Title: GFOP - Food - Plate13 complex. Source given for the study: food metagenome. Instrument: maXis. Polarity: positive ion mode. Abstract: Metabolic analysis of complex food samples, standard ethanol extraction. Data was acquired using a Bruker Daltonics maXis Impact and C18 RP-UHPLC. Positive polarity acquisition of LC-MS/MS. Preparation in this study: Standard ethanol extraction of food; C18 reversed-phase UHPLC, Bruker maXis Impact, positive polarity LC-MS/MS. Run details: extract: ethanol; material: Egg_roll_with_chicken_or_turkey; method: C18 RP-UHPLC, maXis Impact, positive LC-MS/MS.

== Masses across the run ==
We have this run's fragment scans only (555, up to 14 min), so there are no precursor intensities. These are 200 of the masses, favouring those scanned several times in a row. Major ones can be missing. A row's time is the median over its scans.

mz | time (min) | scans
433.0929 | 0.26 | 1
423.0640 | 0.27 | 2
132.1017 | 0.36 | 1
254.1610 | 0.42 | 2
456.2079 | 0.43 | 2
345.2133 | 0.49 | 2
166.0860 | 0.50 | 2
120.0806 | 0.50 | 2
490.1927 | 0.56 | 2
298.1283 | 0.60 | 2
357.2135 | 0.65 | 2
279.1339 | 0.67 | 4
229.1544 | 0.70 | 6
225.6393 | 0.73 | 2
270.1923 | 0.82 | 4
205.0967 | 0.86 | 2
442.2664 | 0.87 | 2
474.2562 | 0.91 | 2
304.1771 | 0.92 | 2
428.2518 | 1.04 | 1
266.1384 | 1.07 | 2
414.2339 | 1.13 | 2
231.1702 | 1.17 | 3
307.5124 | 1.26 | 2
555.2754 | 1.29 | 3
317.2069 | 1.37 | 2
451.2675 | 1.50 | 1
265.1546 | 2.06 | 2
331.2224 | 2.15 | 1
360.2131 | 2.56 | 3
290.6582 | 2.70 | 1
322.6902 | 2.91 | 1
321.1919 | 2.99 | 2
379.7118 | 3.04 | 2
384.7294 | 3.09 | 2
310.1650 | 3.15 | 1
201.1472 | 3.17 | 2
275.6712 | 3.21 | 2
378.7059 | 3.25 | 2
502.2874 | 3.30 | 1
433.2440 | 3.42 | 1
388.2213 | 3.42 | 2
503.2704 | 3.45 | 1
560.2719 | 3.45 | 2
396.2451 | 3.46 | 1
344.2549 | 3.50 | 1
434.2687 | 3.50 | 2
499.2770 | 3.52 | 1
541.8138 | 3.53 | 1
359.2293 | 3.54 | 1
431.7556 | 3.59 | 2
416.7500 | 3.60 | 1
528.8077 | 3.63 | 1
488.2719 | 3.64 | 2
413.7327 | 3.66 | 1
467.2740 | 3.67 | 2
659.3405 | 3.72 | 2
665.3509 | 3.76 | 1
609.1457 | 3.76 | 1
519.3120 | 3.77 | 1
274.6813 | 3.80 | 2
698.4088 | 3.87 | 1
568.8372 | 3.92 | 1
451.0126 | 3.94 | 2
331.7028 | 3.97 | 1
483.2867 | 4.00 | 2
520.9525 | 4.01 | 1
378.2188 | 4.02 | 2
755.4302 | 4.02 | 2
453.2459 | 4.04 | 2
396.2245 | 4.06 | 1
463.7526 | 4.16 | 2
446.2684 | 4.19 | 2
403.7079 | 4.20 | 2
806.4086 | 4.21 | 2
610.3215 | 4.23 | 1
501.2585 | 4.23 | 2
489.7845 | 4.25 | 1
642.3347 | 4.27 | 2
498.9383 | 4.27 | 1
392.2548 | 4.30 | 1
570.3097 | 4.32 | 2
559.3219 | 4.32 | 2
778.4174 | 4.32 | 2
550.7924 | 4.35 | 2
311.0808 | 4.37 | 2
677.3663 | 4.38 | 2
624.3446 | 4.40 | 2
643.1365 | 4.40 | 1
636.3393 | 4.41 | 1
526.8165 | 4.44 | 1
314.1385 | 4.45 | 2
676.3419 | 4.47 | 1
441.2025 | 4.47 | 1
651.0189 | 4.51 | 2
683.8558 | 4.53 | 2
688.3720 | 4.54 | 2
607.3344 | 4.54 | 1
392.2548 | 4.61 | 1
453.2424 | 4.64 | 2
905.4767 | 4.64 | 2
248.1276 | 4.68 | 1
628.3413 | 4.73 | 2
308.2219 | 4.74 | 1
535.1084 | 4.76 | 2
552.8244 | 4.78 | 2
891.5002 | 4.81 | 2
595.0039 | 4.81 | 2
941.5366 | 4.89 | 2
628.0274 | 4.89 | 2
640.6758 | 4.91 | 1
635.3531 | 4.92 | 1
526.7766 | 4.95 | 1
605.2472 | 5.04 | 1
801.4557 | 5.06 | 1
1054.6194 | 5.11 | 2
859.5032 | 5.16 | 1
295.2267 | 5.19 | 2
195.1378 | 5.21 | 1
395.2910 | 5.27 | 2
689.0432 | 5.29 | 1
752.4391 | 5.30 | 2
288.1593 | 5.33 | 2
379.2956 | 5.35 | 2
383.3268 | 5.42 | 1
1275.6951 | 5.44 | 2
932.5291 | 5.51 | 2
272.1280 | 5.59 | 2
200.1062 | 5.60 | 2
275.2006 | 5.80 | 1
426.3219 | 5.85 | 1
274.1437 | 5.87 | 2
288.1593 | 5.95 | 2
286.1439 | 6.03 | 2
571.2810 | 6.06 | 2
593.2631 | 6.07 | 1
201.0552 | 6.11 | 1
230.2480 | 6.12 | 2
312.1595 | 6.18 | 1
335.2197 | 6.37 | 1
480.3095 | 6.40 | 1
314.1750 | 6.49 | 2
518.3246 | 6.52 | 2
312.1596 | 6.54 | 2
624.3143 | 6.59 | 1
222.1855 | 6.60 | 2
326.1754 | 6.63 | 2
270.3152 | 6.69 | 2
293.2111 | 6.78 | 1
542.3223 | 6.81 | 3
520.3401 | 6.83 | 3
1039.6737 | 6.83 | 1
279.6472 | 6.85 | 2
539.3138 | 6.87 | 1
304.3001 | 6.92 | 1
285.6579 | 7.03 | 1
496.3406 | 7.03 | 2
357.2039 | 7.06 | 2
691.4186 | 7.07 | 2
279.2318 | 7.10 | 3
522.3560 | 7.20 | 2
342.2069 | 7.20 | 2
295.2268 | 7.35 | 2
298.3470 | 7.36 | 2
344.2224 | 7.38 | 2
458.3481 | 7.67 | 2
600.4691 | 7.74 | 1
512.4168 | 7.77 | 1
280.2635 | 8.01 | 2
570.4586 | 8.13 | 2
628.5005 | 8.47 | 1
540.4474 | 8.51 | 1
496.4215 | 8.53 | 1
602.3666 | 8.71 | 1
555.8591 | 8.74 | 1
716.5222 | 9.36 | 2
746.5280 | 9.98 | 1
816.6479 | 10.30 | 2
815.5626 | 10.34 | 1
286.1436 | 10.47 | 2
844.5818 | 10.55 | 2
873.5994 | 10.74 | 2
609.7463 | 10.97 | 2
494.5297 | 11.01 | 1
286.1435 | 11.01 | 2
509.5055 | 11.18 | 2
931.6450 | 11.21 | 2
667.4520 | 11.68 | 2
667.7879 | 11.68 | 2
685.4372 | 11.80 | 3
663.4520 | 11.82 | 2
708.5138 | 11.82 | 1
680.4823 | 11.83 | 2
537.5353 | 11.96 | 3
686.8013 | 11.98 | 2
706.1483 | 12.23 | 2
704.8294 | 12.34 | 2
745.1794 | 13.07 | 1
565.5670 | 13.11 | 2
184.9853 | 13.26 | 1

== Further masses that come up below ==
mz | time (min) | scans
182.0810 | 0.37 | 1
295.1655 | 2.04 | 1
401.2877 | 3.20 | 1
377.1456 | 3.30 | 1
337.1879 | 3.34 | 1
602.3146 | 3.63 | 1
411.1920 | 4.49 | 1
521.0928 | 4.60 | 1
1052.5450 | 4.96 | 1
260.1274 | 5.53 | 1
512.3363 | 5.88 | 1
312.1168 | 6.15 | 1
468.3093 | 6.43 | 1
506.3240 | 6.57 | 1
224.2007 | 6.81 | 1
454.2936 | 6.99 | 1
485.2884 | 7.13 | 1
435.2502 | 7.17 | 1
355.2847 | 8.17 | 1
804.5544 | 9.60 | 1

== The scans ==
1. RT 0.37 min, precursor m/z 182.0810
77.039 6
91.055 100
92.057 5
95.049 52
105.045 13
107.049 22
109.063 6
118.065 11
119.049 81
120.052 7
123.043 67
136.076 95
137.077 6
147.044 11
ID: C9H11NO3, seen as [M+H]+. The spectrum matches Tyrosine, Oc1ccc(CC(N)C(=O)O)cc1 (MSI level 2).
Assigned peaks: 77.039 = C6H5+ phenyl; 91.055 = C7H7+ benzyl/tropylium; 95.049 = C6H7O+ (loss of C3H5NO2); 107.049 = C7H7O+ hydroxybenzyl; 118.065 = C8H8N+ (loss of CH2O2 + H2O); 119.049 = C8H7O+ (loss of CH5NO2); 123.043 = C7H7O2+ (loss of C2H5NO); 136.076 = C8H10NO+ tyrosine immonium; 147.044 = C9H7O2+ (loss of H2O + NH3)

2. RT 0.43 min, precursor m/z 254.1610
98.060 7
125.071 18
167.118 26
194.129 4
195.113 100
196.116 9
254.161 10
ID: Tentatively Verpacamide A, NC(N)=NCCCC1NC(=O)C2CCCN2C1=O or a related isomer (C11H19N5O2, [M+H]+).
Assigned peaks: 98.060 = C5H8NO+; 125.071 = C6H9N2O+; 167.118 = C9H15N2O+ (loss of C2H5N3O); 194.129 = C10H16N3O+ (loss of CH4N2O); 195.113 = C10H15N2O2+ (loss of CH5N3); 254.161 = C11H20N5O2+ precursor

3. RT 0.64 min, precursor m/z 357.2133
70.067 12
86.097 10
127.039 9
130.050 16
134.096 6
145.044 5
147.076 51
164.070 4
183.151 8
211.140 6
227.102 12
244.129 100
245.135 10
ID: Tentatively Ile-Pro-Gln, CCC(C)C(N)C(=O)N1CCCC1C(=O)NC(CCC(N)=O)C(=O)O or a related isomer (C16H28N4O5, [M+H]+).
Chance of each structure for C16H28N4O5 [M+H]+: 0.38 Ile-Pro-Gln, CCC(C)C(N)C(=O)N1CCCC1C(=O)NC(CCC(N)=O)C(=O)O; 0.20 Leu-Pro-Gln, CC(C)CC(N)C(=O)N1CCCC1C(=O)NC(CCC(N)=O)C(=O)O; 0.42 not listed
Assigned peaks: 86.097 = C5H12N+; 127.039 = C6H7O3+; 130.050 = C5H8NO3+; 134.096 = C9H12N+; 147.076 = C5H11N2O3+; 164.070 = C9H10NO2+; 211.140 = C6H19N4O4+; 227.102 = C10H15N2O4+; 244.129 = C10H18N3O4+

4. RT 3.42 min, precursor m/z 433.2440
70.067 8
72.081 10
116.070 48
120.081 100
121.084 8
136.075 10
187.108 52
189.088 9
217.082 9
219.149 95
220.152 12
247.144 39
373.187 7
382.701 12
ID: [M+H]+ of C22H32N4O5; probably CC(NC(=O)C(NC(=O)C(N)Cc1ccccc1)C(C)C)C(=O)N1CCCC1C(=O)O or a near isomer.
Assigned peaks: 72.081 = C4H10N+; 116.070 = C5H10NO2+; 120.081 = C8H10N+; 136.075 = C8H10NO+; 187.108 = C8H15N2O3+; 189.088 = C7H13N2O4+; 217.082 = C8H13N2O5+; 219.149 = C13H19N2O+; 247.144 = C14H19N2O2+; 373.187 = C19H25N4O4+ (loss of C3H8O)

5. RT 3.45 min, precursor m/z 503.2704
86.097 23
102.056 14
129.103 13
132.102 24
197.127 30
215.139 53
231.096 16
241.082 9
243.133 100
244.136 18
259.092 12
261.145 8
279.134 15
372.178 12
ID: Tentatively CC(C)CC(N)C(=O)NC(CCC(=O)O)C(=O)NC(CCC(=O)O)C(=O)NC(CC(C)C)C(=O)O or a related isomer (C22H38N4O9, [M+H]+).
Chance of each structure for C22H38N4O9 [M+H]+: 0.34 CC(C)CC(N)C(=O)NC(CCC(=O)O)C(=O)NC(CCC(=O)O)C(=O)NC(CC(C)C)C(=O)O; 0.66 not listed
Assigned peaks: 86.097 = C5H12N+; 129.103 = C6H13N2O+; 132.102 = C6H14NO2+; 215.139 = C10H19N2O3+; 231.096 = C9H15N2O5+; 241.082 = C10H13N2O5+; 243.133 = C11H19N2O4+; 259.092 = C10H15N2O6+; 261.145 = C11H21N2O5+; 279.134 = C14H19N2O4+

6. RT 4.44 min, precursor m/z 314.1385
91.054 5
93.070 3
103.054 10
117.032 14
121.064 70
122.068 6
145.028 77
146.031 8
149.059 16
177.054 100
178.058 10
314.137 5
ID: feruloyltyramine, C18H19NO4, [M+H]+, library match (level 2). SMILES C(=O)(C=Cc1ccc(O)c(OC)c1)NCCc1ccc(O)cc1.
Assigned peaks: 91.054 = C7H7+ benzyl/tropylium; 93.070 = C7H9+; 103.054 = C8H7+; 117.032 = C8H5O+; 121.064 = C8H9O+; 145.028 = C9H5O2+; 149.059 = C9H9O2+; 177.054 = C10H9O3+ feruloyl acylium; 314.137 = C18H20NO4+ precursor

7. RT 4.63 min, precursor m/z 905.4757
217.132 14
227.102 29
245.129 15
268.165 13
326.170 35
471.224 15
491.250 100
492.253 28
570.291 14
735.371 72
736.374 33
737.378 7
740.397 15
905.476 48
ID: [M+H]+ of C46H64N8O11; probably CC(NC(=O)C(N)C(C)C)C(=O)N1CCCC1C(=O)NC(Cc1ccccc1)C(=O)N1CCCC1C(=O)NC(CCC(=O)O)C(=O)NC(C(=O)NC(Cc1ccccc1)C(=O)O)C(C)C or a near isomer.
Assigned peaks: 227.102 = C10H15N2O4+; 245.129 = C14H17N2O2+; 268.165 = C13H22N3O3+; 905.476 = C46H65N8O11+ precursor

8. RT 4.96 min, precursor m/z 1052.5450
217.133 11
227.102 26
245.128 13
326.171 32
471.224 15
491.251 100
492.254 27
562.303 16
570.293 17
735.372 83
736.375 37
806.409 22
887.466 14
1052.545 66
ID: Tentatively CC(NC(=O)C(NC(=O)C(N)Cc1ccccc1)C(C)C)C(=O)N1CCCC1C(=O)NC(Cc1ccccc1)C(=O)N1CCCC1C(=O)NC(CCC(=O)O)C(=O)NC(C(=O)NC(Cc1ccccc1)C(=O)O)C(C)C or a related isomer (C55H73N9O12, [M+H]+).
Assigned peaks: 217.133 = C13H17N2O+; 227.102 = C10H15N2O4+; 245.128 = C14H17N2O2+; 1052.545 = C55H74N9O12+ precursor

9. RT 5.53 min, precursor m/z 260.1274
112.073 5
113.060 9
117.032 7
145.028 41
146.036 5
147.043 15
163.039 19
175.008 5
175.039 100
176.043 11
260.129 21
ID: C15H17NO3, seen as [M+H]+. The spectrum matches Ilepcimide, O=C(C=Cc1ccc2c(c1)OCO2)N1CCCCC1 (MSI level 2). A positional isomer or stereoisomer could give the same spectrum.
Assigned peaks: 145.028 = C9H5O2+; 147.043 = C9H7O2+ coumaroyl acylium; 163.039 = C9H7O3+ caffeoyl acylium; 175.039 = C10H7O3+ (loss of C5H11N); 260.129 = C15H18NO3+ precursor

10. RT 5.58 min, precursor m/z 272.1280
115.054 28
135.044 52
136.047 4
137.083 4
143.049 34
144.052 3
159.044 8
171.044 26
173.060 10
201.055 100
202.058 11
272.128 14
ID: Neutral formula C16H17NO3 ([M+H]+); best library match Piperyline, SMILES c1c(C=CC=CC(=O)N2CCCC2)ccc2c1OCO2. Isomers are not excluded.
Assigned peaks: 115.054 = C9H7+; 135.044 = C8H7O2+; 143.049 = C10H7O+; 159.044 = C10H7O2+; 171.044 = C11H7O2+; 173.060 = C11H9O2+ (loss of C5H9NO); 201.055 = C12H9O3+ (loss of C4H9N); 272.128 = C16H18NO3+ precursor

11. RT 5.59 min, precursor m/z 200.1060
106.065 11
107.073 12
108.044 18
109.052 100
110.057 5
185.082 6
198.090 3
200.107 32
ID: Tentatively 3-(4-methylanilino)phenol, Cc1ccc(Nc2cccc(O)c2)cc1 or a related isomer (C13H13NO, [M+H]+). Class: Benzene and substituted derivatives.
Assigned peaks: 106.065 = C7H8N+ (loss of C6H6O); 107.073 = C7H9N+•; 108.044 = C6H6NO+ (loss of C7H8); 109.052 = C6H7NO+•; 200.107 = C13H14NO+ precursor

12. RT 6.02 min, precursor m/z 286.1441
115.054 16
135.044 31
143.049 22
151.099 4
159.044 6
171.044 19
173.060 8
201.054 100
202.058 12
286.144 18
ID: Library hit: Piperine; C17H19NO3; [M+H]+; O1COc2cc(C=CC=CC(=O)N3CCCCC3)ccc21.
Assigned peaks: 115.054 = C9H7+; 135.044 = C8H7O2+; 143.049 = C10H7O+; 159.044 = C10H7O2+; 171.044 = C11H7O2+; 173.060 = C11H9O2+; 201.054 = C12H9O3+ (loss of C5H11N); 286.144 = C17H20NO3+ precursor

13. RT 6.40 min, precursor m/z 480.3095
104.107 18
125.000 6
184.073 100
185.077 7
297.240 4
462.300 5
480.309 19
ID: Fragments are those of a lysophosphatidylcholine. Mass fits LPC 15:1, C23H46NO7P, as [M+H]+. The chain is known only by its carbons and double bonds.
Assigned peaks: 104.107 = C5H14NO+; 125.000 = C2H6O4P+; 184.073 = C5H15NO4P+; 297.240 = C18H33O3+; 462.300 = C23H45NO6P+ (loss of H2O); 480.309 = C23H47NO7P+ precursor

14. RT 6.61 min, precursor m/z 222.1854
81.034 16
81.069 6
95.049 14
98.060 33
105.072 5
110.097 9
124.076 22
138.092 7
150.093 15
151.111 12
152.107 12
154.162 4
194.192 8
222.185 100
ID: Likely the lipid FA 10:2 amide of pyrrolidine (C14H23NO, [M+H]+).
Assigned peaks: 81.034 = C5H5O+; 95.049 = C6H7O+; 98.060 = C5H8NO+; 110.097 = C7H12N+; 124.076 = C7H10NO+ (loss of C7H14); 138.092 = C8H12NO+ (loss of C6H12); 151.111 = C10H15O+ (loss of C4H9N); 152.107 = C9H14NO+ (loss of C5H10); 222.185 = C14H24NO+ precursor

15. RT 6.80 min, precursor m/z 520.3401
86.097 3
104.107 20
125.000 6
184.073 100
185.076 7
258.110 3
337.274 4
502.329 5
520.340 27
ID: [M+H]+ of LPC 18:2, C26H50NO7P (rule-based lipid annotation). Double-bond position and branching are not determined.
Assigned peaks: 104.107 = C5H14NO+; 125.000 = C2H6O4P+; 184.073 = C5H15NO4P+; 502.329 = C26H49NO6P+ (loss of H2O); 520.340 = C26H51NO7P+ precursor

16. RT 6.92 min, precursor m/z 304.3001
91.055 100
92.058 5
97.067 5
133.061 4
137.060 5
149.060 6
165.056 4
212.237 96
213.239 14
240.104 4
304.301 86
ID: Benzododecinium, CCCCCCCCCCCC[N+](C)(C)Cc1ccccc1 or a close isomer (C21H38N, [M]+). Class: Benzene and substituted derivatives.
Assigned peaks: 91.055 = C7H7+; 212.237 = C14H30N+ (loss of C7H8); 304.301 = C21H38N+ precursor

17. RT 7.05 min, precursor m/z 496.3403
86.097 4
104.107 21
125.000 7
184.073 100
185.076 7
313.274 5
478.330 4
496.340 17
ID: [M+H]+ of LPC 16:0, C24H50NO7P (rule-based lipid annotation). The spectrum gives chain length, not branching or attachment site.
Assigned peaks: 86.097 = C5H12N+; 104.107 = C5H14NO+; 125.000 = C2H6O4P+; 184.073 = C5H15NO4P+; 313.274 = C19H37O3+; 496.340 = C24H51NO7P+ precursor

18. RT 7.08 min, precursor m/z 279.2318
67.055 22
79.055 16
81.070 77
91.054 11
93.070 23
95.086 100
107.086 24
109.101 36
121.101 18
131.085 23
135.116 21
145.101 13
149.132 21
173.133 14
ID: [M+H]+ of FA 18:3, C18H30O2; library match, given at the level the spectrum supports.
Assigned peaks: 67.055 = C5H7+; 79.055 = C6H7+; 81.070 = C6H9+; 93.070 = C7H9+; 95.086 = C7H11+; 107.086 = C8H11+; 109.101 = C8H13+; 121.101 = C9H13+; 131.085 = C10H11+; 135.116 = C10H15+; 145.101 = C11H13+; 149.132 = C11H17+

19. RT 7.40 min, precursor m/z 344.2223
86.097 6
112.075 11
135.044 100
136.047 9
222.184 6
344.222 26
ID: Piperolein B, C21H29NO3, [M+H]+, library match (level 2). SMILES c12ccc(C=CCCCCCCC(=O)N3CCCCC3)cc1OCO2.
Assigned peaks: 86.097 = C5H12N+; 112.075 = C6H10NO+; 135.044 = C8H7O2+; 222.184 = C14H24NO+; 344.222 = C21H30NO3+ precursor

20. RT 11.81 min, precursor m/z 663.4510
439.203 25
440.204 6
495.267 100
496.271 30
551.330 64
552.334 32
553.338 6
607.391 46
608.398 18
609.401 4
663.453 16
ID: Level 2: Tris(2,4-di-tert-butylphenyl)phosphate | C42H63O4P | [M+H]+ | CC(C)(C)c1ccc(OP(=O)(Oc2ccc(C(C)(C)C)cc2C(C)(C)C)Oc2ccc(C(C)(C)C)cc2C(C)(C)C)c(C(C)(C)C)c1.
Assigned peaks: 439.203 = C26H32O4P+; 495.267 = C30H40O4P+; 551.330 = C34H48O4P+; 607.391 = C38H56O4P+ (loss of C4H8); 608.398 = C38H57O4P+•; 663.453 = C42H64O4P+ precursor

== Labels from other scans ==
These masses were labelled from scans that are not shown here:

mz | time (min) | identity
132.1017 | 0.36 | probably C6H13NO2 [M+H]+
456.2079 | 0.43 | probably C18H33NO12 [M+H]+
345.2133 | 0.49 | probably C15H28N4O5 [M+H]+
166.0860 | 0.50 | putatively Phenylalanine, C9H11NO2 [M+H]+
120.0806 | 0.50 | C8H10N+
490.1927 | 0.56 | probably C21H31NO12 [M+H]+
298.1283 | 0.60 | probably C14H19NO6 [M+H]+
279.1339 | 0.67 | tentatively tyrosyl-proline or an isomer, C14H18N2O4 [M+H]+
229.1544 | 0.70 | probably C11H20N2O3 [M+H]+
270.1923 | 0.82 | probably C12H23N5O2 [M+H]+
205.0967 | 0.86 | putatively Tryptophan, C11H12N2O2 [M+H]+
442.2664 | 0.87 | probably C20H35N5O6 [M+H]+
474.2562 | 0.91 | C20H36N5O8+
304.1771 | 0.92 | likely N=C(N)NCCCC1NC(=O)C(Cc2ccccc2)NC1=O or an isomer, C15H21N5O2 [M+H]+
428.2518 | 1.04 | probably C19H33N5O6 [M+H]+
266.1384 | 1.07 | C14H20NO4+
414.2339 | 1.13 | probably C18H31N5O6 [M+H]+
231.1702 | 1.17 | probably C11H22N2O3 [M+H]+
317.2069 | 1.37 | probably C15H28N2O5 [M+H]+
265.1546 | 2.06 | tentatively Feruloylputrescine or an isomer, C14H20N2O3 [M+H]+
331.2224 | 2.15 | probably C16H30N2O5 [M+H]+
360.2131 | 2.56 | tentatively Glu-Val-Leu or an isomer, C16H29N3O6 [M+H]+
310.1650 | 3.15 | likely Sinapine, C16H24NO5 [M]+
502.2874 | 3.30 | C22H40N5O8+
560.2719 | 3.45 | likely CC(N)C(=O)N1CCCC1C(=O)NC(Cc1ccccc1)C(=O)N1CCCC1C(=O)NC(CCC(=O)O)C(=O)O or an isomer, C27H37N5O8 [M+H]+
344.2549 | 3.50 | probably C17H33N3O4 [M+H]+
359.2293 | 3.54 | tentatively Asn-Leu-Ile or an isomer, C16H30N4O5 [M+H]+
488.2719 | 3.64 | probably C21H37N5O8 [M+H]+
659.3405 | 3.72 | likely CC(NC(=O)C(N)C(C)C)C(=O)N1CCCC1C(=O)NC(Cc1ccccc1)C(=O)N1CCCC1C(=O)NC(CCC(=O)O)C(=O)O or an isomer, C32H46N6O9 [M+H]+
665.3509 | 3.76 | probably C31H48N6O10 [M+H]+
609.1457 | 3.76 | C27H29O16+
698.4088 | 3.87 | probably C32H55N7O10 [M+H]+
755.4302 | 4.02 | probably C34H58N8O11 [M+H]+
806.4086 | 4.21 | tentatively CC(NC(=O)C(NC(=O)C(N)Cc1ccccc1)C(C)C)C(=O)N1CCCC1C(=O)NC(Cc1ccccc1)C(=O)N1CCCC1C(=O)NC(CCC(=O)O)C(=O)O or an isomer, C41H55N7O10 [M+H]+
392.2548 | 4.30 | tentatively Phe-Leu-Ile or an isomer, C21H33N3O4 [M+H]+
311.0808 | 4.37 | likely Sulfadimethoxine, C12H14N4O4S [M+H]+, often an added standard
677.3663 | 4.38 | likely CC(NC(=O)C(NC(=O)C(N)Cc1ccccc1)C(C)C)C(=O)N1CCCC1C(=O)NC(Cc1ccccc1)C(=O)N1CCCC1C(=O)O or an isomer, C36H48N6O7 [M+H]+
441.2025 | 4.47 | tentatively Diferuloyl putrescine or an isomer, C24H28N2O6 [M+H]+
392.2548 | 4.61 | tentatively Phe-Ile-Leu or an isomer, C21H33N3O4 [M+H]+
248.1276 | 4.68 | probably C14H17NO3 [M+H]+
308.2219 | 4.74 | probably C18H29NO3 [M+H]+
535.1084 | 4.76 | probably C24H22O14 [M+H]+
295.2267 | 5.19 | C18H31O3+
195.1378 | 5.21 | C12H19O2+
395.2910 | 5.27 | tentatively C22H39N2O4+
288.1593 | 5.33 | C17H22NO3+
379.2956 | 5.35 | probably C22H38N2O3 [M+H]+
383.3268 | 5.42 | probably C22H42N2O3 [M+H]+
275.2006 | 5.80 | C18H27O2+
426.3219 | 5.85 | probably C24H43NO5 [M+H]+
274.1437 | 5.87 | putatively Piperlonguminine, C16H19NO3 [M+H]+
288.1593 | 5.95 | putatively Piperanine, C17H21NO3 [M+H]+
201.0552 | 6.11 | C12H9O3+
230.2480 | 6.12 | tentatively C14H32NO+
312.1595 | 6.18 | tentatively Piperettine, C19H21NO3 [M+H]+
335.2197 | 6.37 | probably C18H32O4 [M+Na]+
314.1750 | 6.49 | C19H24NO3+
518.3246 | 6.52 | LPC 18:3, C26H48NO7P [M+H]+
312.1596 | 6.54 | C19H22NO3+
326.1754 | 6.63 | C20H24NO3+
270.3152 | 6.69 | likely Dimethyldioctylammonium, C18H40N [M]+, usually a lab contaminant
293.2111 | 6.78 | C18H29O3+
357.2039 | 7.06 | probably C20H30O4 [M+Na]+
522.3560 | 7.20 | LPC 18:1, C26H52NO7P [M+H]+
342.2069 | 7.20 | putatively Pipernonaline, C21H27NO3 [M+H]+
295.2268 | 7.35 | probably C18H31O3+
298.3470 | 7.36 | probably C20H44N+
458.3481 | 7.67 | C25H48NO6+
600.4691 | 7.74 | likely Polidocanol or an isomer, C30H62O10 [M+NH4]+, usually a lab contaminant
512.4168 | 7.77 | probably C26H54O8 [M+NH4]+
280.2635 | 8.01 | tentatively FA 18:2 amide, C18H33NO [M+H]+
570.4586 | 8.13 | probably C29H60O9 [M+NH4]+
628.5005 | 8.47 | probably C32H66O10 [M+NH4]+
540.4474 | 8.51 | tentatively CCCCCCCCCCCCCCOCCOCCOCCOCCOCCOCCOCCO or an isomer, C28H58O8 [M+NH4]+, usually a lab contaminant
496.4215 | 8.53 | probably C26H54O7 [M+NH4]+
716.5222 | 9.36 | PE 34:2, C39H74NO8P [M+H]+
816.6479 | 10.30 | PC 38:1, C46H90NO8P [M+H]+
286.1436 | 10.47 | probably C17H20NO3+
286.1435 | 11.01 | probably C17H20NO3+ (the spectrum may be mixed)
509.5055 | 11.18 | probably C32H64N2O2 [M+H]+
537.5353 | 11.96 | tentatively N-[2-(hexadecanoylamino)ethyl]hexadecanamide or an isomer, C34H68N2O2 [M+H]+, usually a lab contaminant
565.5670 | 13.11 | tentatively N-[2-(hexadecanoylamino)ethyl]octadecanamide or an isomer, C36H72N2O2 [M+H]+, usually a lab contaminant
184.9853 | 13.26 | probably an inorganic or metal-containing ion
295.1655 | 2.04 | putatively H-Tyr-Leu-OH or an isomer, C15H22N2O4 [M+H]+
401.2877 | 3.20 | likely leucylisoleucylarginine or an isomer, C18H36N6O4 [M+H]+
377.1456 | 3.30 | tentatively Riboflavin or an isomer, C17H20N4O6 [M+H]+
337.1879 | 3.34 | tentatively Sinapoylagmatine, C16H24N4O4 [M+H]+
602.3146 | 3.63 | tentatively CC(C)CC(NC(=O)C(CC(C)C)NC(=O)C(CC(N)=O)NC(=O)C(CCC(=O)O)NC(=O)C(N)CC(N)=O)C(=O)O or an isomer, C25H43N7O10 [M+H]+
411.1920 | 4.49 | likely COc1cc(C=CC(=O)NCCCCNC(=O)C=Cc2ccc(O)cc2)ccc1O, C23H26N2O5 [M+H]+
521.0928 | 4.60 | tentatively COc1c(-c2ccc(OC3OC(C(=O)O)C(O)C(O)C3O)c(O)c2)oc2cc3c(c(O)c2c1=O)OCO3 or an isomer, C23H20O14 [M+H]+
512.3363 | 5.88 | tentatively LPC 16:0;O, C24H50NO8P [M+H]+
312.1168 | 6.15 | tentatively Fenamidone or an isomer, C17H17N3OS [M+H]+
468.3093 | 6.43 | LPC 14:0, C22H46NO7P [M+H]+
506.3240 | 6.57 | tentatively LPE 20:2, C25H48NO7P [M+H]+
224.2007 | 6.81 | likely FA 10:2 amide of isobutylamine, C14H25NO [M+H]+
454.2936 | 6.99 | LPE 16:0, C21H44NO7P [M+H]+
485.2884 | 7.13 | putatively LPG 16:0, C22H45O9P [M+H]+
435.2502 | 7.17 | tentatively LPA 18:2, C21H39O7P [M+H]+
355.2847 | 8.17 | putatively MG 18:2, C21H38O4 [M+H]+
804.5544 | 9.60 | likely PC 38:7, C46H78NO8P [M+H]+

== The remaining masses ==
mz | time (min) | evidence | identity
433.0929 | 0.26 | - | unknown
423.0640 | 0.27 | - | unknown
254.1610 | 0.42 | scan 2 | tentatively Verpacamide A or an isomer, C11H19N5O2 [M+H]+
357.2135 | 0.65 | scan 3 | tentatively Ile-Pro-Gln or an isomer, C16H28N4O5 [M+H]+
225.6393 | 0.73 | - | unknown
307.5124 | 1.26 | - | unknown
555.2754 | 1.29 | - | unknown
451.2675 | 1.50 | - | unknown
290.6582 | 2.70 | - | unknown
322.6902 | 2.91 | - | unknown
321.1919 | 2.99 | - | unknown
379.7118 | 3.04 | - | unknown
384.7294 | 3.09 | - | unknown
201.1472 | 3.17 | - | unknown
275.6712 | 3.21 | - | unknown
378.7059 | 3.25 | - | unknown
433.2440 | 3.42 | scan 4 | likely CC(NC(=O)C(NC(=O)C(N)Cc1ccccc1)C(C)C)C(=O)N1CCCC1C(=O)O or an isomer, C22H32N4O5 [M+H]+
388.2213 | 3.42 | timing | probably [M+2Na-H]+ of the molecule that gives 344.2549 (C17H33N3O4)
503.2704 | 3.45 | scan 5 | tentatively CC(C)CC(N)C(=O)NC(CCC(=O)O)C(=O)NC(CCC(=O)O)C(=O)NC(CC(C)C)C(=O)O or an isomer, C22H38N4O9 [M+H]+
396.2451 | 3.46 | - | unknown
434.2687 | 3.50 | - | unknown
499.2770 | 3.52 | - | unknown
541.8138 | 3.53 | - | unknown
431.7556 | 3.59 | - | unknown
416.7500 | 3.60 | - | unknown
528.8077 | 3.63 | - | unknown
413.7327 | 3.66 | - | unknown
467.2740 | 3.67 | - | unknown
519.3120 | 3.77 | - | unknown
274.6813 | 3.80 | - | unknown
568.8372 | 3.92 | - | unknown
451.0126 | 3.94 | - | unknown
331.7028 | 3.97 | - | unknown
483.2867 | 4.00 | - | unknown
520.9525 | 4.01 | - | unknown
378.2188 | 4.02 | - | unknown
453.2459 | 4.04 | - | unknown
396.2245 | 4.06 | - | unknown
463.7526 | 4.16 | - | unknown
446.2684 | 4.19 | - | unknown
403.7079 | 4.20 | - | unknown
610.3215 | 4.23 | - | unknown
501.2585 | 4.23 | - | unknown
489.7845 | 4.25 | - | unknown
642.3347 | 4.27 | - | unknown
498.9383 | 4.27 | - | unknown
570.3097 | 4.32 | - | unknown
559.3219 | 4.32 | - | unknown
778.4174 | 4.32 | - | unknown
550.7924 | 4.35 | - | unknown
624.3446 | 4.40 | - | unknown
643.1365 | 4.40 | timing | probably [2M+Na]+ of the molecule that gives 311.0808 (likely Sulfadimethoxine), often an added standard
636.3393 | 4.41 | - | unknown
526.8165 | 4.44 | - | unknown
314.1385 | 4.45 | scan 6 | putatively feruloyltyramine, C18H19NO4 [M+H]+
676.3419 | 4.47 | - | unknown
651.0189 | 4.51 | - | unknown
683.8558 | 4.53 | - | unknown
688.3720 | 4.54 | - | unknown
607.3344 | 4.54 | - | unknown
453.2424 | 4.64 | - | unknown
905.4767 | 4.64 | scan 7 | likely CC(NC(=O)C(N)C(C)C)C(=O)N1CCCC1C(=O)NC(Cc1ccccc1)C(=O)N1CCCC1C(=O)NC(CCC(=O)O)C(=O)NC(C(=O)NC(Cc1ccccc1)C(=O)O)C(C)C or an isomer, C46H64N8O11 [M+H]+
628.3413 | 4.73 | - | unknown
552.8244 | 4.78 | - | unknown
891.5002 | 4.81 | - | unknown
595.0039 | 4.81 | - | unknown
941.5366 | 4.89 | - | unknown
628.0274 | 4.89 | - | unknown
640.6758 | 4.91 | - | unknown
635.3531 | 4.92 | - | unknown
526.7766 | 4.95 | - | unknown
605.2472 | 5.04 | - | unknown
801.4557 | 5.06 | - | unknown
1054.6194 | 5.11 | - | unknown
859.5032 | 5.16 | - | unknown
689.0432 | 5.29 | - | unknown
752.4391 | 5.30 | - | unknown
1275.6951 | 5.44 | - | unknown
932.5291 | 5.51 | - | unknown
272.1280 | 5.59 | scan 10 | putatively Piperyline, C16H17NO3 [M+H]+
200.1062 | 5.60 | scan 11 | tentatively 3-(4-methylanilino)phenol or an isomer, C13H13NO [M+H]+
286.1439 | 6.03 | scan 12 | putatively Piperine, C17H19NO3 [M+H]+
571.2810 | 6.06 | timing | probably [2M+H]+ of the molecule that gives 286.1439 (putatively Piperine)
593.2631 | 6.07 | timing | probably [2M+Na]+ of the molecule that gives 286.1439 (putatively Piperine)
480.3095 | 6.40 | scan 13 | LPC 15:1, C23H46NO7P [M+H]+
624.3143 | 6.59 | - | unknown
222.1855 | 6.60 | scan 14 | likely FA 10:2 amide of pyrrolidine, C14H23NO [M+H]+
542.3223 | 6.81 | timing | probably [M+Na]+ of the molecule that gives 520.3401 (LPC 18:2)
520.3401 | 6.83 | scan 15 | LPC 18:2, C26H50NO7P [M+H]+
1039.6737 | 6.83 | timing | probably [2M+H]+ of the molecule that gives 520.3401 (LPC 18:2)
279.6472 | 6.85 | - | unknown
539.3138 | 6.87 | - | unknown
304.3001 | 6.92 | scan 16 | Benzododecinium or an isomer, C21H38N [M]+, usually a lab contaminant
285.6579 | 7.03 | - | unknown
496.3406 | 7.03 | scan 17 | LPC 16:0, C24H50NO7P [M+H]+
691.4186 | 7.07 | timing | probably [2M+Na]+ of the molecule that gives 357.2039 (C20H30O4)
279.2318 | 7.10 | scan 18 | putatively FA 18:3, C18H30O2 [M+H]+
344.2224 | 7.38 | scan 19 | putatively Piperolein B, C21H29NO3 [M+H]+
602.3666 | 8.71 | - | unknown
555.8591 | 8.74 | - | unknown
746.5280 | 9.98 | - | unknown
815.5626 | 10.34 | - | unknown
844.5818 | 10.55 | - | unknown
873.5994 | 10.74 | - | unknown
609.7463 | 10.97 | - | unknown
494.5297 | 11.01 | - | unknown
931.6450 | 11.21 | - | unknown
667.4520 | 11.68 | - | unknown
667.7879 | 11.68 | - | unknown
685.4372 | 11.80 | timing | probably [M+Na]+ of the molecule that gives 663.4520 (putatively Tris(2,4-di-tert-butylphenyl)phosphate), usually a lab contaminant
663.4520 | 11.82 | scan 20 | putatively Tris(2,4-di-tert-butylphenyl)phosphate, C42H63O4P [M+H]+, usually a lab contaminant
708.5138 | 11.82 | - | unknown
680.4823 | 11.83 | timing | probably [M+NH4]+ of the molecule that gives 663.4520 (putatively Tris(2,4-di-tert-butylphenyl)phosphate), usually a lab contaminant
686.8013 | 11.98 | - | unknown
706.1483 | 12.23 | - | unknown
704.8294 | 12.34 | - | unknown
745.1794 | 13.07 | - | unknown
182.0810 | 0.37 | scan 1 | putatively Tyrosine, C9H11NO3 [M+H]+
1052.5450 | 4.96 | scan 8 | tentatively CC(NC(=O)C(NC(=O)C(N)Cc1ccccc1)C(C)C)C(=O)N1CCCC1C(=O)NC(Cc1ccccc1)C(=O)N1CCCC1C(=O)NC(CCC(=O)O)C(=O)NC(C(=O)NC(Cc1ccccc1)C(=O)O)C(C)C or an isomer, C55H73N9O12 [M+H]+
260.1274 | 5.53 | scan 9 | putatively Ilepcimide, C15H17NO3 [M+H]+

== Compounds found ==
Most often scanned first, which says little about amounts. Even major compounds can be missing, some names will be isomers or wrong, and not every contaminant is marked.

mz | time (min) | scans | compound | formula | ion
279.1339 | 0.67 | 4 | tentatively tyrosyl-proline or an isomer | C14H18N2O4 | [M+H]+
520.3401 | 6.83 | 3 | LPC 18:2 | C26H50NO7P | [M+H]+
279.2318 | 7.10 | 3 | putatively FA 18:3 | C18H30O2 | [M+H]+
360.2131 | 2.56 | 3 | tentatively Glu-Val-Leu or an isomer | C16H29N3O6 | [M+H]+
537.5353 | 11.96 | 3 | tentatively N-[2-(hexadecanoylamino)ethyl]hexadecanamide or an isomer, usually a lab contaminant | C34H68N2O2 | [M+H]+
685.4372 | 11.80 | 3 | putatively Tris(2,4-di-tert-butylphenyl)phosphate, usually a lab contaminant | C42H63O4P | probably [M+Na]+
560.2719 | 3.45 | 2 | likely CC(N)C(=O)N1CCCC1C(=O)NC(Cc1ccccc1)C(=O)N1CCCC1C(=O)NC(CCC(=O)O)C(=O)O or an isomer | C27H37N5O8 | [M+H]+
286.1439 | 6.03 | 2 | putatively Piperine | C17H19NO3 | [M+H]+
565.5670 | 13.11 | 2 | tentatively N-[2-(hexadecanoylamino)ethyl]octadecanamide or an isomer, usually a lab contaminant | C36H72N2O2 | [M+H]+
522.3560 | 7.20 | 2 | LPC 18:1 | C26H52NO7P | [M+H]+
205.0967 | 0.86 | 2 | putatively Tryptophan | C11H12N2O2 | [M+H]+
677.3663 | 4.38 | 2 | likely CC(NC(=O)C(NC(=O)C(N)Cc1ccccc1)C(C)C)C(=O)N1CCCC1C(=O)NC(Cc1ccccc1)C(=O)N1CCCC1C(=O)O or an isomer | C36H48N6O7 | [M+H]+
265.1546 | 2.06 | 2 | tentatively Feruloylputrescine or an isomer | C14H20N2O3 | [M+H]+
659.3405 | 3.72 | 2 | likely CC(NC(=O)C(N)C(C)C)C(=O)N1CCCC1C(=O)NC(Cc1ccccc1)C(=O)N1CCCC1C(=O)NC(CCC(=O)O)C(=O)O or an isomer | C32H46N6O9 | [M+H]+
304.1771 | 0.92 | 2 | likely N=C(N)NCCCC1NC(=O)C(Cc2ccccc2)NC1=O or an isomer | C15H21N5O2 | [M+H]+
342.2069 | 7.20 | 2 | putatively Pipernonaline | C21H27NO3 | [M+H]+
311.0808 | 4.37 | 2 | likely Sulfadimethoxine, often an added standard | C12H14N4O4S | [M+H]+
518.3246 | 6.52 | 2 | LPC 18:3 | C26H48NO7P | [M+H]+
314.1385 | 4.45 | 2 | putatively feruloyltyramine | C18H19NO4 | [M+H]+
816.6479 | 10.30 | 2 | PC 38:1 | C46H90NO8P | [M+H]+
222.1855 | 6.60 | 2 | likely FA 10:2 amide of pyrrolidine | C14H23NO | [M+H]+
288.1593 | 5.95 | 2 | putatively Piperanine | C17H21NO3 | [M+H]+
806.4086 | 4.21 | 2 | tentatively CC(NC(=O)C(NC(=O)C(N)Cc1ccccc1)C(C)C)C(=O)N1CCCC1C(=O)NC(Cc1ccccc1)C(=O)N1CCCC1C(=O)NC(CCC(=O)O)C(=O)O or an isomer | C41H55N7O10 | [M+H]+
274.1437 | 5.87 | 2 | putatively Piperlonguminine | C16H19NO3 | [M+H]+
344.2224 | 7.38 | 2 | putatively Piperolein B | C21H29NO3 | [M+H]+
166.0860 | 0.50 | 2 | putatively Phenylalanine | C9H11NO2 | [M+H]+
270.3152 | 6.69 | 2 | likely Dimethyldioctylammonium, usually a lab contaminant | C18H40N | [M]+
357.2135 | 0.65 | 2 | tentatively Ile-Pro-Gln or an isomer | C16H28N4O5 | [M+H]+
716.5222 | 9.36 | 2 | PE 34:2 | C39H74NO8P | [M+H]+
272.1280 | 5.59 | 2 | putatively Piperyline | C16H17NO3 | [M+H]+
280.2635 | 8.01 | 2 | tentatively FA 18:2 amide | C18H33NO | [M+H]+
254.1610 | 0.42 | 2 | tentatively Verpacamide A or an isomer | C11H19N5O2 | [M+H]+
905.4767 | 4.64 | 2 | likely CC(NC(=O)C(N)C(C)C)C(=O)N1CCCC1C(=O)NC(Cc1ccccc1)C(=O)N1CCCC1C(=O)NC(CCC(=O)O)C(=O)NC(C(=O)NC(Cc1ccccc1)C(=O)O)C(C)C or an isomer | C46H64N8O11 | [M+H]+
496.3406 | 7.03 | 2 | LPC 16:0 | C24H50NO7P | [M+H]+
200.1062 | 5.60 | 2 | tentatively 3-(4-methylanilino)phenol or an isomer | C13H13NO | [M+H]+
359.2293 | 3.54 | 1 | tentatively Asn-Leu-Ile or an isomer | C16H30N4O5 | [M+H]+
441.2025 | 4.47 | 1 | tentatively Diferuloyl putrescine or an isomer | C24H28N2O6 | [M+H]+
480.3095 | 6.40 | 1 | LPC 15:1 | C23H46NO7P | [M+H]+
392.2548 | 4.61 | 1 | tentatively Phe-Ile-Leu or an isomer | C21H33N3O4 | [M+H]+
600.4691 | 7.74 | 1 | likely Polidocanol or an isomer, usually a lab contaminant | C30H62O10 | [M+NH4]+
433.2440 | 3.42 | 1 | likely CC(NC(=O)C(NC(=O)C(N)Cc1ccccc1)C(C)C)C(=O)N1CCCC1C(=O)O or an isomer | C22H32N4O5 | [M+H]+
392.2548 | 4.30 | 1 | tentatively Phe-Leu-Ile or an isomer | C21H33N3O4 | [M+H]+
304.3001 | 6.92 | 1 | Benzododecinium or an isomer, usually a lab contaminant | C21H38N | [M]+
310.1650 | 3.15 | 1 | likely Sinapine | C16H24NO5 | [M]+
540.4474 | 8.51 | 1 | tentatively CCCCCCCCCCCCCCOCCOCCOCCOCCOCCOCCOCCO or an isomer, usually a lab contaminant | C28H58O8 | [M+NH4]+
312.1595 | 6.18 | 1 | tentatively Piperettine | C19H21NO3 | [M+H]+
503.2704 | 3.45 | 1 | tentatively CC(C)CC(N)C(=O)NC(CCC(=O)O)C(=O)NC(CCC(=O)O)C(=O)NC(CC(C)C)C(=O)O or an isomer | C22H38N4O9 | [M+H]+
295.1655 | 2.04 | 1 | putatively H-Tyr-Leu-OH or an isomer | C15H22N2O4 | [M+H]+
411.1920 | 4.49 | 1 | likely COc1cc(C=CC(=O)NCCCCNC(=O)C=Cc2ccc(O)cc2)ccc1O | C23H26N2O5 | [M+H]+
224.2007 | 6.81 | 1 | likely FA 10:2 amide of isobutylamine | C14H25NO | [M+H]+
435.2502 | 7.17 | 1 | tentatively LPA 18:2 | C21H39O7P | [M+H]+
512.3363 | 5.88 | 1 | tentatively LPC 16:0;O | C24H50NO8P | [M+H]+
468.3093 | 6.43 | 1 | LPC 14:0 | C22H46NO7P | [M+H]+
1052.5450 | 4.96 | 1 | tentatively CC(NC(=O)C(NC(=O)C(N)Cc1ccccc1)C(C)C)C(=O)N1CCCC1C(=O)NC(Cc1ccccc1)C(=O)N1CCCC1C(=O)NC(CCC(=O)O)C(=O)NC(C(=O)NC(Cc1ccccc1)C(=O)O)C(C)C or an isomer | C55H73N9O12 | [M+H]+
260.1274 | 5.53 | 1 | putatively Ilepcimide | C15H17NO3 | [M+H]+
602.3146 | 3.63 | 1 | tentatively CC(C)CC(NC(=O)C(CC(C)C)NC(=O)C(CC(N)=O)NC(=O)C(CCC(=O)O)NC(=O)C(N)CC(N)=O)C(=O)O or an isomer | C25H43N7O10 | [M+H]+
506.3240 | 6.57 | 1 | tentatively LPE 20:2 | C25H48NO7P | [M+H]+
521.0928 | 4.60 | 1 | tentatively COc1c(-c2ccc(OC3OC(C(=O)O)C(O)C(O)C3O)c(O)c2)oc2cc3c(c(O)c2c1=O)OCO3 or an isomer | C23H20O14 | [M+H]+
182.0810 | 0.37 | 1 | putatively Tyrosine | C9H11NO3 | [M+H]+
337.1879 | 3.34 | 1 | tentatively Sinapoylagmatine | C16H24N4O4 | [M+H]+
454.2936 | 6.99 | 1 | LPE 16:0 | C21H44NO7P | [M+H]+
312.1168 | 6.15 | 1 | tentatively Fenamidone or an isomer | C17H17N3OS | [M+H]+
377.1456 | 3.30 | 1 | tentatively Riboflavin or an isomer | C17H20N4O6 | [M+H]+
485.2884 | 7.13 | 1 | putatively LPG 16:0 | C22H45O9P | [M+H]+
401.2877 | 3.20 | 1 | likely leucylisoleucylarginine or an isomer | C18H36N6O4 | [M+H]+
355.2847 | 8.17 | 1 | putatively MG 18:2 | C21H38O4 | [M+H]+
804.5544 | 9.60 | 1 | likely PC 38:7 | C46H78NO8P | [M+H]+